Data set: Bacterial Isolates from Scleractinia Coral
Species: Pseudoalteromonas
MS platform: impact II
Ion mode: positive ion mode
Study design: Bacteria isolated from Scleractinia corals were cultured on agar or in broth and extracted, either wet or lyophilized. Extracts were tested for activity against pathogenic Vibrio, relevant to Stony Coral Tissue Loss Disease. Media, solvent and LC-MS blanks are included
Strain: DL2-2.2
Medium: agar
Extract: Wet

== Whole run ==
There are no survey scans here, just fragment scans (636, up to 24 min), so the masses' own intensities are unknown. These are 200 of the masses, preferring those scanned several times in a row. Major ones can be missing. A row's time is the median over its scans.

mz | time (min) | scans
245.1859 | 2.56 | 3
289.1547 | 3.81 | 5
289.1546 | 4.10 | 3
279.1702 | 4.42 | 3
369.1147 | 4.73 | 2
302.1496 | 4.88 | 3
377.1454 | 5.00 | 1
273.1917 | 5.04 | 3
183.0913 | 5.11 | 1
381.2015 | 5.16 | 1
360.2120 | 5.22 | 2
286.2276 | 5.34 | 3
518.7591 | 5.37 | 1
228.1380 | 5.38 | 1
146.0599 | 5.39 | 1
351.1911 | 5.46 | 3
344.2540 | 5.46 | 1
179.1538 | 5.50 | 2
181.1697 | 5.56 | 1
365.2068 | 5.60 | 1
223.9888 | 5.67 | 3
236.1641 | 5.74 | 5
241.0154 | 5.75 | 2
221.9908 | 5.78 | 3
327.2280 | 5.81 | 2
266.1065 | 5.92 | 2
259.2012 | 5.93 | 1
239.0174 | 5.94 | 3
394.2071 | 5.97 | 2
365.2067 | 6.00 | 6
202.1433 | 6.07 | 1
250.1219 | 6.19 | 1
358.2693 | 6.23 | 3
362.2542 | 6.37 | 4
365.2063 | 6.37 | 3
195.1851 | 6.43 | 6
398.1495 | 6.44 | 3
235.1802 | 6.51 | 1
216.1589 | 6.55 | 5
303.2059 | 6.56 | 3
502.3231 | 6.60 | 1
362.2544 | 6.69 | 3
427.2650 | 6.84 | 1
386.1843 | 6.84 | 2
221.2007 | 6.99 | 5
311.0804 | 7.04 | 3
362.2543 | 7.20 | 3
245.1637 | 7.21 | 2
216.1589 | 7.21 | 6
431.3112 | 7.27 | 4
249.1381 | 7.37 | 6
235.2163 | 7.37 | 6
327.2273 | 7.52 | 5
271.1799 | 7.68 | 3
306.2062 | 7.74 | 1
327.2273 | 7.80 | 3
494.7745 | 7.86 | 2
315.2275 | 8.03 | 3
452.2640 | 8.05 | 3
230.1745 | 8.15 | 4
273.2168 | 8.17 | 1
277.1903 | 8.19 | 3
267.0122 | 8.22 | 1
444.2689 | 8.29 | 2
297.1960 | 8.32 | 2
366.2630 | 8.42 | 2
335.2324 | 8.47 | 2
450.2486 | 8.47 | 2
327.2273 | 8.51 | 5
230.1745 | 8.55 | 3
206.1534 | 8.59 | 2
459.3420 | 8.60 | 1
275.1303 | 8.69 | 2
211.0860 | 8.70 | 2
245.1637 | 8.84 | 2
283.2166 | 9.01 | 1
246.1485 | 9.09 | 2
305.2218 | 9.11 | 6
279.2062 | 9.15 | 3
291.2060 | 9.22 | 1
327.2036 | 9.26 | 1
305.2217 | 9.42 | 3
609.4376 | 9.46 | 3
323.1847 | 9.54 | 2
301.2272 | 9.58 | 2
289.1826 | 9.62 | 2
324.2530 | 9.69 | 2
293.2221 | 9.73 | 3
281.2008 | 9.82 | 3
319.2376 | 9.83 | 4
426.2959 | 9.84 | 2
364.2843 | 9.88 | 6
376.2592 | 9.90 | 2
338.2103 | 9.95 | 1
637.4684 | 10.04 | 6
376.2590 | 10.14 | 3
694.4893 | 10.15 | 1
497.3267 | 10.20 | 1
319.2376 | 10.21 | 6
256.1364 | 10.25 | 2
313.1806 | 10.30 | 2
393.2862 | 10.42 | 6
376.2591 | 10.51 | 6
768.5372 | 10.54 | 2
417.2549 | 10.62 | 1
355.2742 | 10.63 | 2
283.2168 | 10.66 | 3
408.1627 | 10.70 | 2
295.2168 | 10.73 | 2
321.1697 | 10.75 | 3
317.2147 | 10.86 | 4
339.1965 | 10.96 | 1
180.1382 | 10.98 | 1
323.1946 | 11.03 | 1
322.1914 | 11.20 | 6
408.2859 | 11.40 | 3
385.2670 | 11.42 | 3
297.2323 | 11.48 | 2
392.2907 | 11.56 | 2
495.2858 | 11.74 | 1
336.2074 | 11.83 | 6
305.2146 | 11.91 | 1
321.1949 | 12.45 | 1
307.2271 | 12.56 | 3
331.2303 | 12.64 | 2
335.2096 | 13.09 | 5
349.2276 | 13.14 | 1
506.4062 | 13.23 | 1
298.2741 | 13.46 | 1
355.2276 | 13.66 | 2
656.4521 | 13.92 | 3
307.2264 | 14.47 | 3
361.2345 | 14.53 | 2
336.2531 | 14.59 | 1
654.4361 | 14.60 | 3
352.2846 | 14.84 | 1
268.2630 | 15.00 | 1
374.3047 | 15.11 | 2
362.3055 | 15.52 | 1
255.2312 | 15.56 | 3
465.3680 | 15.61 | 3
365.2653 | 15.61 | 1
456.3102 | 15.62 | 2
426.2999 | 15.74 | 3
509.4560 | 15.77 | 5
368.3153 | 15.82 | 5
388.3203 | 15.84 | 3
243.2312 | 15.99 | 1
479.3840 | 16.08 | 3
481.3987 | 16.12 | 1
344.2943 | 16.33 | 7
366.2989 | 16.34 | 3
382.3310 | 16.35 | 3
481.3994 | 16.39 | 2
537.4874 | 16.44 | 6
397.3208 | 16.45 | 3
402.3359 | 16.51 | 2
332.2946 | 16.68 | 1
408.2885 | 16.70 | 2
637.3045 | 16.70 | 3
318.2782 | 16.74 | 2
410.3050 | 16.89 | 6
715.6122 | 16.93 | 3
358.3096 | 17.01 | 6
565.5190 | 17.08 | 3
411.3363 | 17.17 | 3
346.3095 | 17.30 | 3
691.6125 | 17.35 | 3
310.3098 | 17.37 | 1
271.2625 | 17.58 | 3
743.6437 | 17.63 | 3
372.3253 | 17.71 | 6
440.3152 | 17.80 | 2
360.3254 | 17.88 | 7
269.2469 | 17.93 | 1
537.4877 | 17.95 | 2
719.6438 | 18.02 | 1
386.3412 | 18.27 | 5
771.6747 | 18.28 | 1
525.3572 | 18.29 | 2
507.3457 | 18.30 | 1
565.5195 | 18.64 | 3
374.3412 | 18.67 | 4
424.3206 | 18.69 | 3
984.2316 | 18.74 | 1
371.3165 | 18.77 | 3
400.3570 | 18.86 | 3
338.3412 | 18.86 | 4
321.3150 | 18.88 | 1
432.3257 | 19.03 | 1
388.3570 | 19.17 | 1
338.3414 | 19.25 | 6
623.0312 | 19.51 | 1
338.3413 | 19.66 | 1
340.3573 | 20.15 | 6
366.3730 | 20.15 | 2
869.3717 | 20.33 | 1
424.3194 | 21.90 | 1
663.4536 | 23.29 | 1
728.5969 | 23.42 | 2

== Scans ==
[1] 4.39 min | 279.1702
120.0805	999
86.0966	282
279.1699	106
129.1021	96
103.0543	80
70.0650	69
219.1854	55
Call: Tentatively H-Leu-Phe-OH, CC(C)CC(N)C(=O)NC(Cc1ccccc1)C(=O)O or a related isomer (C15H22N2O3, [M+H]+). (p = 0.68). Likely class: Carboxylic acids and derivatives.
Ranked candidates for C15H22N2O3 [M+H]+:
H-Leu-Phe-OH, CC(C)CC(N)C(=O)NC(Cc1ccccc1)C(=O)O, p=0.31
Phenylalanylisoleucine, CCC(C)C(NC(=O)C(N)Cc1ccccc1)C(=O)O, p=0.11
H-Ile-Phe, CCC(C)C(N)C(=O)NC(Cc1ccccc1)C(=O)O, p=0.08
H-Phe-Leu-OH, CC(C)CC(NC(=O)C(N)Cc1ccccc1)C(=O)O, p=0.03
other, p=0.47
Annotated peaks:
m/z 70.0650 C4H8N+
m/z 86.0966 C5H12N+
m/z 103.0543 C8H7+
m/z 120.0805 C8H10N+
m/z 129.1021 C6H13N2O+
m/z 279.1699 precursor

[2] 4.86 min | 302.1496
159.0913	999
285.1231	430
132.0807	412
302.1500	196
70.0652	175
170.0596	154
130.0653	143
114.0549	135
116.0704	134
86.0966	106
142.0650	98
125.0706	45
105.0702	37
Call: Likely trp-pro, NC(Cc1c[nH]c2ccccc12)C(=O)N1CCCC1C(=O)O or a close isomer (C16H19N3O3, [M+H]+). (p = 0.83).
Annotated peaks:
m/z 70.0652 C4H8N+
m/z 86.0966 C5H12N+
m/z 114.0549 C5H8NO2+
m/z 116.0704 C5H10NO2+
m/z 125.0706 C6H9N2O+
m/z 130.0653 C9H8N+
m/z 132.0807 C9H10N+
m/z 142.0650 C10H8N+
m/z 159.0913 C10H11N2+
m/z 170.0596 C11H8NO+
m/z 285.1231 C16H17N2O3+ (loss of NH3)
m/z 302.1500 precursor

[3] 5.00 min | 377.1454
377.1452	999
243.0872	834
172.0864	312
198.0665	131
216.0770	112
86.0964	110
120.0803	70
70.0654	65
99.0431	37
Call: Best structure, with high confidence: Riboflavin, Cc1cc2nc3c(=O)[nH]c(=O)nc-3n(CC(O)C(O)C(O)CO)c2cc1C (C17H20N4O6, [M+H]+). (p = 0.92). Likely class: Pteridines and derivatives.
Ranked candidates for C17H20N4O6 [M+H]+:
Riboflavin, Cc1cc2nc3c(=O)[nH]c(=O)nc-3n(CC(O)C(O)C(O)CO)c2cc1C, p=0.92
other, p=0.08
Annotated peaks:
m/z 70.0654 C4H8N+
m/z 86.0964 C5H12N+
m/z 99.0431 C5H7O2+
m/z 120.0803 C8H10N+
m/z 172.0864 C10H10N3+
m/z 198.0665 C11H8N3O+
m/z 216.0770 C11H10N3O2+
m/z 243.0872 C12H11N4O2+
m/z 377.1452 precursor

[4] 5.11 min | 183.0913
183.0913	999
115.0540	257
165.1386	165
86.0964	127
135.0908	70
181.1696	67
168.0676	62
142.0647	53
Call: Tentatively Harman, Cc1nccc2c1[nH]c1ccccc12 (C12H10N2, [M+H]+).

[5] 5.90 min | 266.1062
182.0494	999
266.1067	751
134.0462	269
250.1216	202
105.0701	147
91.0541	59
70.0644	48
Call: Tentatively CSc1nc(NCC=C(C)CO)c2[nH]cnc2n1 (C11H15N5OS, [M+H]+). (p = 0.69).
Ranked candidates for C11H15N5OS [M+H]+:
CSc1nc(NCC=C(C)CO)c2[nH]cnc2n1, p=0.69
other, p=0.31
Annotated peaks:
m/z 70.0644 C4H8N+
m/z 91.0541 C7H7+
m/z 105.0701 C8H9+
m/z 134.0462 C5H4N5+
m/z 182.0494 C6H8N5S+ (loss of C5H8O)
m/z 266.1067 precursor

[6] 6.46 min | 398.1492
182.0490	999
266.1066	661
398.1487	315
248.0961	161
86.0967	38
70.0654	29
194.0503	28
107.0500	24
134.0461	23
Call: Tentatively 2-Methylthioribosyl-trans-zeatin, CSc1nc(NCC=C(C)CO)c2ncn(C3OC(CO)C(O)C3O)c2n1 (C16H23N5O5S, [M+H]+). (p = 0.70).
Ranked candidates for C16H23N5O5S [M+H]+:
2-Methylthioribosyl-trans-zeatin, CSc1nc(NCC=C(C)CO)c2ncn(C3OC(CO)C(O)C3O)c2n1, p=0.70
other, p=0.30
Annotated peaks:
m/z 182.0490 C6H8N5S+
m/z 248.0961 C11H14N5S+
m/z 266.1066 C11H16N5OS+
m/z 398.1487 precursor

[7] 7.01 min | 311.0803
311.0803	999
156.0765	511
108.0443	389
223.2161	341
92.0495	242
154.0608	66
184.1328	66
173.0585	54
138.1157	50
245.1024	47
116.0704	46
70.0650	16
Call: Likely Sulfadimethoxine, COc1cc(NS(=O)(=O)c2ccc(N)cc2)nc(OC)n1 (C12H14N4O4S, [M+H]+). (p = 0.71).
Ranked candidates for C12H14N4O4S [M+H]+:
Sulfadimethoxine, COc1cc(NS(=O)(=O)c2ccc(N)cc2)nc(OC)n1, p=0.71
sulphamoprine, COc1cc(OC)nc(NS(=O)(=O)c2ccc(N)cc2)n1, p=0.22
other, p=0.07
Annotated peaks:
m/z 92.0495 C6H6N+
m/z 108.0443 C6H6NO+
m/z 116.0704 C5H10NO2+
m/z 154.0608 C6H8N3O2+
m/z 156.0765 C6H10N3O2+
m/z 173.0585 C9H7N3O+•
m/z 245.1024 C12H13N4O2+ (loss of H2O2S)
m/z 311.0803 precursor

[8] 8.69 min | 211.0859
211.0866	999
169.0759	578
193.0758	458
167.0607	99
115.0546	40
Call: Likely 1-acetyl beta carboline, CC(=O)c1nccc2c1[nH]c1ccccc12 (C13H10N2O, [M+H]+). (p = 0.74).
Ranked candidates for C13H10N2O [M+H]+:
1-acetyl beta carboline, CC(=O)c1nccc2c1[nH]c1ccccc12, p=0.74
1-(3H-benzo[e]benzimidazol-2-yl)ethanone, CC(=O)c1nc2c(ccc3ccccc32)[nH]1, p=0.05
other, p=0.21
Annotated peaks:
m/z 115.0546 C9H7+ (loss of C4H4N2O)
m/z 167.0607 C11H7N2+ (loss of C2H4O)
m/z 169.0759 C11H9N2+ (loss of C2H2O)
m/z 193.0758 C13H9N2+ (loss of H2O)
m/z 211.0866 precursor

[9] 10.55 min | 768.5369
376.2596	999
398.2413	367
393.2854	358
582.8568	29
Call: Tentatively CC(C)(C)C(=O)Nc1cc(NC(=O)C(C)(C)C)cc(NC(=O)C(C)(C)C)c1 (C21H33N3O3, [2M+NH4]+). (p = 0.64). Likely class: Benzene and substituted derivatives. This ion alone may not settle the call.
Annotated peaks:
m/z 376.2596 C21H34N3O3+
m/z 393.2854 C21H37N4O3+

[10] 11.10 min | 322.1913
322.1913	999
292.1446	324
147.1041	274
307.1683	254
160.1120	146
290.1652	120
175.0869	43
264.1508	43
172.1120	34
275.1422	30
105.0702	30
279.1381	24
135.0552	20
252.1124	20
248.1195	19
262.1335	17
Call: Tentative: Cycloprodigiosin (C20H23N3O, [M+H]+), COC1=CC(c2ccc[nH]2)=NC1=Cc1[nH]c(C)c2c1C(C)CCC2, or a close isomer.
Annotated peaks:
m/z 135.0552 C7H7N2O+
m/z 147.1041 C10H13N+•
m/z 160.1120 C11H14N+
m/z 172.1120 C12H14N+
m/z 175.0869 C10H11N2O+
m/z 252.1124 C15H14N3O+ (loss of C5H10)
m/z 262.1335 C17H16N3+ (loss of C3H8O)
m/z 264.1508 C19H20O+•
m/z 290.1652 C19H20N3+ (loss of CH4O)
m/z 292.1446 C18H18N3O+ (loss of C2H6)
m/z 307.1683 C19H21N3O+•
m/z 322.1913 precursor

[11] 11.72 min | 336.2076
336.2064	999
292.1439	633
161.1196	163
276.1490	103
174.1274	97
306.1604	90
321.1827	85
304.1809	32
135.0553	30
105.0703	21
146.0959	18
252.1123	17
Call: Tentatively CCc1[nH]c(C=C2N=C(c3ccc[nH]3)C=C2OC)c2c1CCCC2C or a related isomer (C21H25N3O, [M+H]+). (p = 0.51).
Ranked candidates for C21H25N3O [M+H]+:
CCc1[nH]c(C=C2N=C(c3ccc[nH]3)C=C2OC)c2c1CCCC2C, p=0.17
CCC1CCCc2c(C)[nH]c(C=c3[nH]c(=C4C=CC=N4)cc3OC)c21 (in silico), p=0.12
other, p=0.71
Annotated peaks:
m/z 135.0553 C7H7N2O+
m/z 161.1196 C11H15N+•
m/z 174.1274 C12H16N+
m/z 276.1490 C18H18N3+ (loss of C3H8O)
m/z 292.1439 C18H18N3O+ (loss of C3H8)
m/z 304.1809 C20H22N3+ (loss of CH4O)
m/z 306.1604 C19H20N3O+ (loss of C2H6)
m/z 321.1827 C20H23N3O+•
m/z 336.2064 precursor

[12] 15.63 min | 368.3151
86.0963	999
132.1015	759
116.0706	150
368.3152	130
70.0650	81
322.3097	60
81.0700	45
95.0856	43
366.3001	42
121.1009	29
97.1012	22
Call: Lipid FA 16:1 amide of leucine (C22H41NO3, [M+H]+), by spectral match.
Annotated peaks:
m/z 81.0700 C6H9+
m/z 86.0963 C5H12N+
m/z 95.0856 C7H11+
m/z 97.1012 C7H13+
m/z 121.1009 C9H13+
m/z 132.1015 C6H14NO2+
m/z 322.3097 C21H40NO+ (loss of CH2O2)
m/z 368.3152 precursor

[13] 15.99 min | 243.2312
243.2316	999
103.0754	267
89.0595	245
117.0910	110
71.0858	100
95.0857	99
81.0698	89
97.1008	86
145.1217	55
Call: Likely Pentadecanoic acid, CCCCCCCCCCCCCCC(=O)O or a close isomer (C15H30O2, [M+H]+). (p = 0.74). Likely class: Fatty Acyls.
Ranked candidates for C15H30O2 [M+H]+:
Pentadecanoic acid, CCCCCCCCCCCCCCC(=O)O, p=0.39
Methyl tetradecanoate, CCCCCCCCCCCCCC(=O)OC, p=0.07
other, p=0.54
Annotated peaks:
m/z 71.0858 C5H11+
m/z 81.0698 C6H9+
m/z 95.0857 C7H11+
m/z 97.1008 C7H13+
m/z 103.0754 C5H11O2+
m/z 117.0910 C6H13O2+
m/z 145.1217 C8H17O2+ (loss of C7H14)
m/z 243.2316 precursor

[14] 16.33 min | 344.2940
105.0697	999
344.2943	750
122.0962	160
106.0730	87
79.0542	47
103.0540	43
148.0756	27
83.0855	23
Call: Ion C23H38NO+, likely [M+H]+ of C23H37NO; structure open. (p = 0.75).
Annotated peaks:
m/z 79.0542 C6H7+
m/z 103.0540 C8H7+
m/z 105.0697 C8H9+
m/z 122.0962 C8H12N+
m/z 344.2943 precursor

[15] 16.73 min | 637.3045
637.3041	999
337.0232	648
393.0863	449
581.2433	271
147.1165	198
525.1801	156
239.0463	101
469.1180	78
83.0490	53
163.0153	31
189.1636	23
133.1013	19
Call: Tentatively CC(C)(C)c1ccc(OP2(=O)OCC3(CO2)COP(=O)(Oc2ccc(C(C)(C)C)cc2C(C)(C)C)OC3)c(C(C)(C)C)c1 (C33H50O8P2, [M+H]+). (p = 0.64).
Ranked candidates for C33H50O8P2 [M+H]+:
CC(C)(C)c1ccc(OP2(=O)OCC3(CO2)COP(=O)(Oc2ccc(C(C)(C)C)cc2C(C)(C)C)OC3)c(C(C)(C)C)c1, p=0.64
other, p=0.36
Annotated peaks:
m/z 83.0490 C5H7O+
m/z 147.1165 C11H15+
m/z 163.0153 C5H8O4P+
m/z 239.0463 C11H12O4P+
m/z 337.0232 C11H15O8P2+
m/z 393.0863 C15H23O8P2+
m/z 469.1180 C21H27O8P2+
m/z 525.1801 C25H35O8P2+
m/z 581.2433 C29H43O8P2+ (loss of C4H8)
m/z 637.3041 precursor

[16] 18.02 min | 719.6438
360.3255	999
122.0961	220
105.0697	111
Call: Tentatively C16 0 N-Acyl 2-phenylethylamine, CCCCCCCCCCCCCCCC(=O)NCCc1ccccc1 or a related isomer (C24H41NO, [2M+H]+). This ion alone may not settle the call. (p = 0.59).
Annotated peaks:
m/z 105.0697 C8H9+
m/z 122.0961 C8H12N+
m/z 360.3255 C24H42NO+

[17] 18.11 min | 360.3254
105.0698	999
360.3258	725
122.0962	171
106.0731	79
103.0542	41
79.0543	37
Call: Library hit: C16 0 N-Acyl 2-phenylethylamine; C24H41NO; [M+H]+; CCCCCCCCCCCCCCCC(=O)NCCc1ccccc1. The spectrum does not place double bonds or branches.
Annotated peaks:
m/z 103.0542 C8H7+
m/z 105.0698 C8H9+
m/z 122.0962 C8H12N+
m/z 360.3258 precursor

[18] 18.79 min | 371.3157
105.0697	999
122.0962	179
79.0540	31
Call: Likely Di(2-ethylhexyl) adipate, CCCCC(CC)COC(=O)CCCCC(=O)OCC(CC)CCCC (C22H42O4, [M+H]+). A better scan would help confirm this. (p = 0.77).
Ranked candidates for C22H42O4 [M+H]+:
Di(2-ethylhexyl) adipate, CCCCC(CC)COC(=O)CCCCC(=O)OCC(CC)CCCC, p=0.77
other, p=0.23
Annotated peaks:
m/z 105.0697 C8H9+

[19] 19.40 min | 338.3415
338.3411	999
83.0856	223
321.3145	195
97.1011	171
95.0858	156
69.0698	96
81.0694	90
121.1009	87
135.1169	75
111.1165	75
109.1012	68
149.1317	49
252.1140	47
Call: [M+H]+ of C22H43NO. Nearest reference: FA 22:1 amide; the fit is partial.
Annotated peaks:
m/z 69.0698 C5H9+
m/z 81.0694 C6H9+
m/z 83.0856 C6H11+
m/z 95.0858 C7H11+
m/z 97.1011 C7H13+
m/z 109.1012 C8H13+
m/z 111.1165 C8H15+
m/z 121.1009 C9H13+
m/z 135.1169 C10H15+
m/z 149.1317 C11H17+
m/z 321.3145 C22H41O+ (loss of NH3)
m/z 338.3411 precursor

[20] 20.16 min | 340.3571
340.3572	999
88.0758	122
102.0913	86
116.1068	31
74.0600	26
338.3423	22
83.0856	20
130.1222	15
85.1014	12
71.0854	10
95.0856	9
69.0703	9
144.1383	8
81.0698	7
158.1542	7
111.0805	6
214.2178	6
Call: Tentatively Docosanamide, CCCCCCCCCCCCCCCCCCCCCC(N)=O or a related isomer (C22H45NO, [M+H]+). (p = 0.69).
Annotated peaks:
m/z 69.0703 C5H9+
m/z 71.0854 C5H11+
m/z 74.0600 C3H8NO+
m/z 81.0698 C6H9+
m/z 83.0856 C6H11+
m/z 85.1014 C6H13+
m/z 88.0758 C4H10NO+
m/z 95.0856 C7H11+
m/z 102.0913 C5H12NO+
m/z 111.0805 C7H11O+
m/z 116.1068 C6H14NO+
m/z 130.1222 C7H16NO+
m/z 144.1383 C8H18NO+
m/z 158.1542 C9H20NO+
m/z 340.3572 precursor

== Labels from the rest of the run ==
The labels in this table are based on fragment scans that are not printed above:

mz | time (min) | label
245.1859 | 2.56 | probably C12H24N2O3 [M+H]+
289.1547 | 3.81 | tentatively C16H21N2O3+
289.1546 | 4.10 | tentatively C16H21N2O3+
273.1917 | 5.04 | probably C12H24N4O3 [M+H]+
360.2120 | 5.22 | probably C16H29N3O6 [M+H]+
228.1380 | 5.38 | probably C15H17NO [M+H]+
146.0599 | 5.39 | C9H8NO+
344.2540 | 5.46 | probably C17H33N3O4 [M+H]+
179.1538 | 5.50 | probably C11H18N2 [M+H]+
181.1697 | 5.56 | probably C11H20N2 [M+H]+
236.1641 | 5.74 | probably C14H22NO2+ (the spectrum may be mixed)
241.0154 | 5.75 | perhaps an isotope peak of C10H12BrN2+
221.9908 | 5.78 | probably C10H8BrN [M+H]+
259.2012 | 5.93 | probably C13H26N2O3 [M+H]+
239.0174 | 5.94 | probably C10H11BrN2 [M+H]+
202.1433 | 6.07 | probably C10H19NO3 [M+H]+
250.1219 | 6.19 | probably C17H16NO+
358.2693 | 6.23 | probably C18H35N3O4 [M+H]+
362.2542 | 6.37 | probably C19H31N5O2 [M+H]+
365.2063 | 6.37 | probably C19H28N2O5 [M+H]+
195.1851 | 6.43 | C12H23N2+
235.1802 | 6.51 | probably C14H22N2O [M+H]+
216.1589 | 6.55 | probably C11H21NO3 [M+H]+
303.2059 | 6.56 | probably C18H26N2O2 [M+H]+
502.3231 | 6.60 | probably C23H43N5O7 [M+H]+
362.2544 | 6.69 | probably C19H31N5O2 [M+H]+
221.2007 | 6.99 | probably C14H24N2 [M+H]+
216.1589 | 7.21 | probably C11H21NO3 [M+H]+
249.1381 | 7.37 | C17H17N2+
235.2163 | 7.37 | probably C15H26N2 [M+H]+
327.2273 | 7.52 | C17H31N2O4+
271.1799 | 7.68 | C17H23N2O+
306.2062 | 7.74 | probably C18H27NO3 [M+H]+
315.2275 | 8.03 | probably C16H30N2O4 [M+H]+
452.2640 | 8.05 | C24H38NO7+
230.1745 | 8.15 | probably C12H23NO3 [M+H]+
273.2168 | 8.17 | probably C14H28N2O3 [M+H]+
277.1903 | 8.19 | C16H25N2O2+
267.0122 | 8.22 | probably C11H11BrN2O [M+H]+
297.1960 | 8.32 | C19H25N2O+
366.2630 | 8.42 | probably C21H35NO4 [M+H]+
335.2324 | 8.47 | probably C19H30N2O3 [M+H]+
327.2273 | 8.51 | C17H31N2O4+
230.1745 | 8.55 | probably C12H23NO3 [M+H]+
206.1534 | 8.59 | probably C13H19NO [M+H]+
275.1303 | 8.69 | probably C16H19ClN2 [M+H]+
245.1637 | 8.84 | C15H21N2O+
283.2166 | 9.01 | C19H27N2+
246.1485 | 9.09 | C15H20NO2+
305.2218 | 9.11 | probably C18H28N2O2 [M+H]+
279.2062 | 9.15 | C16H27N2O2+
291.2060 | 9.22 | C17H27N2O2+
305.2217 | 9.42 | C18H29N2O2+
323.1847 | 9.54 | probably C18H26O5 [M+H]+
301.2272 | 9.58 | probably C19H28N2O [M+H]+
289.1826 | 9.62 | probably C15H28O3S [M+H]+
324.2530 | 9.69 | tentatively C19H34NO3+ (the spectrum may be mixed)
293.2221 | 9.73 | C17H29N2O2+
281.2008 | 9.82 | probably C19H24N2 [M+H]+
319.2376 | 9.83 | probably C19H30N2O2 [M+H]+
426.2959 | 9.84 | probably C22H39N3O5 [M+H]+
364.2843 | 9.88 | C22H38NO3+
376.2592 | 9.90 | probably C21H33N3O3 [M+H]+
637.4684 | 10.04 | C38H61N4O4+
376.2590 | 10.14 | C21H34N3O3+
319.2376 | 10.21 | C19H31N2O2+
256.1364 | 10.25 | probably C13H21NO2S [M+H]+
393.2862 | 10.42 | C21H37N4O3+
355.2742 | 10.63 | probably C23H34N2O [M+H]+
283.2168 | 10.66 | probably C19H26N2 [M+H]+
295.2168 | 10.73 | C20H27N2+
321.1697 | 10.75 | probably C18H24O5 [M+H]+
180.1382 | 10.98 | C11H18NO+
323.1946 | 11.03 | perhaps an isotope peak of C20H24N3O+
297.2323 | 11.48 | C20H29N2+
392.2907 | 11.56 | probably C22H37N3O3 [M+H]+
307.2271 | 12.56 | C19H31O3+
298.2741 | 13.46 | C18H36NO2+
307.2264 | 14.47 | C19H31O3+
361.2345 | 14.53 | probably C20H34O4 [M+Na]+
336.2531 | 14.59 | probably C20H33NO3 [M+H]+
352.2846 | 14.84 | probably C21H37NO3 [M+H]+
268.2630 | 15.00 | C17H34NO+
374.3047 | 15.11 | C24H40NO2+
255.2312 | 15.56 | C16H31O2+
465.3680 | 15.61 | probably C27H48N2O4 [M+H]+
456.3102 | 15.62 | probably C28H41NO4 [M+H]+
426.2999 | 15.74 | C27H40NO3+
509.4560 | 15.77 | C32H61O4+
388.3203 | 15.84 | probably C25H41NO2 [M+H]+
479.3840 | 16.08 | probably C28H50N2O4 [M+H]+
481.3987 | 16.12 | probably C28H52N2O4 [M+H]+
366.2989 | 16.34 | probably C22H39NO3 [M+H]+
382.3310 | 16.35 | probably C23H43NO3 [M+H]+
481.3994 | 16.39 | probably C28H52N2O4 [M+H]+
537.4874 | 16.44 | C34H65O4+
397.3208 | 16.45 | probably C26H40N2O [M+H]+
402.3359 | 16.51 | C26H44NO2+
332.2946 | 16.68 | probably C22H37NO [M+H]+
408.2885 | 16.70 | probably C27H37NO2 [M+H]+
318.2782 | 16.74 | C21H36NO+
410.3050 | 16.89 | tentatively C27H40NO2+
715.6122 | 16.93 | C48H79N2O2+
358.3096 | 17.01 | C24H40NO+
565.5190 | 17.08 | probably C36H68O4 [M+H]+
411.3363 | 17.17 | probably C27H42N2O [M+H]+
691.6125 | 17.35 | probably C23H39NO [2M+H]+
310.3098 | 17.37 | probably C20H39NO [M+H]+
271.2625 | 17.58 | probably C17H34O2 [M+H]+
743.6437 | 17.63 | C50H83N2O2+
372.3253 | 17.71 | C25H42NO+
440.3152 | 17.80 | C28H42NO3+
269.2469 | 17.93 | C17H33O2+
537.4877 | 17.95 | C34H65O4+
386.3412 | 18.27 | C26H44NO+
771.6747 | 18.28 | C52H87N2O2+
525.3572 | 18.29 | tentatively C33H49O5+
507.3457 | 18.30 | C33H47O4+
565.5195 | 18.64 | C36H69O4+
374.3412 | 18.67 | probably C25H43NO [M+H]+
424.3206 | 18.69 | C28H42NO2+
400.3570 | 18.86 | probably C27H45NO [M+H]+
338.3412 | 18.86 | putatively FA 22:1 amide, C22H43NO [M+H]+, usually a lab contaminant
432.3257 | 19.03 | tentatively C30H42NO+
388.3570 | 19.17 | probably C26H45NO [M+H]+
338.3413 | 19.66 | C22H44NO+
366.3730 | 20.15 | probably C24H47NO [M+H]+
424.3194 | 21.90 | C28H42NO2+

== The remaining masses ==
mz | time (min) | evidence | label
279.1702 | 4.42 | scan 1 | tentatively H-Leu-Phe-OH or an isomer, C15H22N2O3 [M+H]+
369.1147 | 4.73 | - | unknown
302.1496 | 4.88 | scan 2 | likely trp-pro or an isomer, C16H19N3O3 [M+H]+
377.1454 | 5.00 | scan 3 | Riboflavin, C17H20N4O6 [M+H]+
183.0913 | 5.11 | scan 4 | tentatively Harman, C12H10N2 [M+H]+
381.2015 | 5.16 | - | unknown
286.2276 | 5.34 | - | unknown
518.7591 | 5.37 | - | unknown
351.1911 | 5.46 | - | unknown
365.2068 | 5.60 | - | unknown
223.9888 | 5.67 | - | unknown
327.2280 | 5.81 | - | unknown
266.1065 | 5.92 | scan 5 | tentatively CSc1nc(NCC=C(C)CO)c2[nH]cnc2n1, C11H15N5OS [M+H]+
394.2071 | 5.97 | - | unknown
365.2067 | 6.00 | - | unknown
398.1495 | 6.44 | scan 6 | tentatively 2-Methylthioribosyl-trans-zeatin, C16H23N5O5S [M+H]+
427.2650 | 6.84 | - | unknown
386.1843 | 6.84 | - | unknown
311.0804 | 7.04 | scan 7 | likely Sulfadimethoxine, C12H14N4O4S [M+H]+, often an added standard
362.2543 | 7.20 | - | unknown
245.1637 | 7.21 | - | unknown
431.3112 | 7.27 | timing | probably [2M+H]+ of the molecule that gives 216.1589 (C11H21NO3)
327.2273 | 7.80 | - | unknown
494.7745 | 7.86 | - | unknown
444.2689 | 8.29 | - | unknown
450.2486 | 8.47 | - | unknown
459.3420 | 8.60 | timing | probably [2M+H]+ of the molecule that gives 230.1745 (C12H23NO3)
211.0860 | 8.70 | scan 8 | likely 1-acetyl beta carboline, C13H10N2O [M+H]+
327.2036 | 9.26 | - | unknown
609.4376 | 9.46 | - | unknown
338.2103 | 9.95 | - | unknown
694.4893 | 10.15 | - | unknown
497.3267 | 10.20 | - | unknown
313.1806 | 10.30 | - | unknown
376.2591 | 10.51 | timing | probably [M+H]+ of the molecule that gives 768.5372 (C21H33N3O3), usually a lab contaminant
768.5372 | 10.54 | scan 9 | tentatively CC(C)(C)C(=O)Nc1cc(NC(=O)C(C)(C)C)cc(NC(=O)C(C)(C)C)c1, C21H33N3O3 [2M+NH4]+, usually a lab contaminant
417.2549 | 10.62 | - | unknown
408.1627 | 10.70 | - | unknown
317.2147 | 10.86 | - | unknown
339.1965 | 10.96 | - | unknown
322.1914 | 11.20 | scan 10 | tentatively Cycloprodigiosin or an isomer, C20H23N3O [M+H]+
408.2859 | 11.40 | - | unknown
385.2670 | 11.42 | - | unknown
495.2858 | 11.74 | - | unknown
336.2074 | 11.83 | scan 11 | tentatively CCc1[nH]c(C=C2N=C(c3ccc[nH]3)C=C2OC)c2c1CCCC2C or an isomer, C21H25N3O [M+H]+
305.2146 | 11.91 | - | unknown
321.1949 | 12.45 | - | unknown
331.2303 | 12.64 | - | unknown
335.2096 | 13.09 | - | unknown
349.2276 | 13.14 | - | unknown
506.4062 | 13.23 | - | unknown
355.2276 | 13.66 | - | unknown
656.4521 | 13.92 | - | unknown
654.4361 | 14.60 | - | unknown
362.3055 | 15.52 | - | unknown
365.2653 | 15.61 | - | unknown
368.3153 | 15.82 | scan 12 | putatively FA 16:1 amide of leucine, C22H41NO3 [M+H]+
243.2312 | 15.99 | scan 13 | likely Pentadecanoic acid or an isomer, C15H30O2 [M+H]+
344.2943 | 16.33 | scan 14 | probably C23H37NO [M+H]+
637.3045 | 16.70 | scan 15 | tentatively CC(C)(C)c1ccc(OP2(=O)OCC3(CO2)COP(=O)(Oc2ccc(C(C)(C)C)cc2C(C)(C)C)OC3)c(C(C)(C)C)c1, C33H50O8P2 [M+H]+, usually a lab contaminant
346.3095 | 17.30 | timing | probably [M+H]+ of the molecule that gives 691.6125 (C23H39NO)
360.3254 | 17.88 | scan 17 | putatively C16 0 N-Acyl 2-phenylethylamine or an isomer, C24H41NO [M+H]+
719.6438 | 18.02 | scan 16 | tentatively C16 0 N-Acyl 2-phenylethylamine or an isomer, C24H41NO [2M+H]+
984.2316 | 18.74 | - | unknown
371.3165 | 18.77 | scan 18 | likely Di(2-ethylhexyl) adipate, C22H42O4 [M+H]+, usually a lab contaminant
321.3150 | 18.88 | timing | probably [M+H-NH3]+ of the molecule that gives 338.3412 (putatively FA 22:1 amide), usually a lab contaminant
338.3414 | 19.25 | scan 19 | tentatively FA 22:1 amide or an isomer, C22H43NO [M+H]+, usually a lab contaminant
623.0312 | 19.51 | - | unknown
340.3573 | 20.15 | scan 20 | tentatively Docosanamide or an isomer, C22H45NO [M+H]+, usually a lab contaminant
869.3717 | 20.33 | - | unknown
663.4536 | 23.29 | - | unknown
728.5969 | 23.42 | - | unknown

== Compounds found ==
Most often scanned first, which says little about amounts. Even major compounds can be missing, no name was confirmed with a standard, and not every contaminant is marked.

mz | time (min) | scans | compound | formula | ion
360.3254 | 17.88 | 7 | putatively C16 0 N-Acyl 2-phenylethylamine or an isomer | C24H41NO | [M+H]+
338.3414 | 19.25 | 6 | tentatively FA 22:1 amide or an isomer, usually a lab contaminant | C22H43NO | [M+H]+
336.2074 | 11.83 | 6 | tentatively CCc1[nH]c(C=C2N=C(c3ccc[nH]3)C=C2OC)c2c1CCCC2C or an isomer | C21H25N3O | [M+H]+
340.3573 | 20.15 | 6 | tentatively Docosanamide or an isomer, usually a lab contaminant | C22H45NO | [M+H]+
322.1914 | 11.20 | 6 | tentatively Cycloprodigiosin or an isomer | C20H23N3O | [M+H]+
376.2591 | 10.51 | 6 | tentatively CC(C)(C)C(=O)Nc1cc(NC(=O)C(C)(C)C)cc(NC(=O)C(C)(C)C)c1, usually a lab contaminant | C21H33N3O3 | probably [M+H]+
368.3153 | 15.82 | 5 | putatively FA 16:1 amide of leucine | C22H41NO3 | [M+H]+
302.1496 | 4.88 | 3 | likely trp-pro or an isomer | C16H19N3O3 | [M+H]+
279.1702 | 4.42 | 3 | tentatively H-Leu-Phe-OH or an isomer | C15H22N2O3 | [M+H]+
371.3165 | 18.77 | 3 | likely Di(2-ethylhexyl) adipate, usually a lab contaminant | C22H42O4 | [M+H]+
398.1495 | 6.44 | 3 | tentatively 2-Methylthioribosyl-trans-zeatin | C16H23N5O5S | [M+H]+
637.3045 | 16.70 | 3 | tentatively CC(C)(C)c1ccc(OP2(=O)OCC3(CO2)COP(=O)(Oc2ccc(C(C)(C)C)cc2C(C)(C)C)OC3)c(C(C)(C)C)c1, usually a lab contaminant | C33H50O8P2 | [M+H]+
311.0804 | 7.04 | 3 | likely Sulfadimethoxine, often an added standard | C12H14N4O4S | [M+H]+
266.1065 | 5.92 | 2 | tentatively CSc1nc(NCC=C(C)CO)c2[nH]cnc2n1 | C11H15N5OS | [M+H]+
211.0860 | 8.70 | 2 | likely 1-acetyl beta carboline | C13H10N2O | [M+H]+
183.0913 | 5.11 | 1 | tentatively Harman | C12H10N2 | [M+H]+
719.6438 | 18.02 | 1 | tentatively C16 0 N-Acyl 2-phenylethylamine or an isomer | C24H41NO | [2M+H]+
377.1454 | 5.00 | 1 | Riboflavin | C17H20N4O6 | [M+H]+
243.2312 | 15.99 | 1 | likely Pentadecanoic acid or an isomer | C15H30O2 | [M+H]+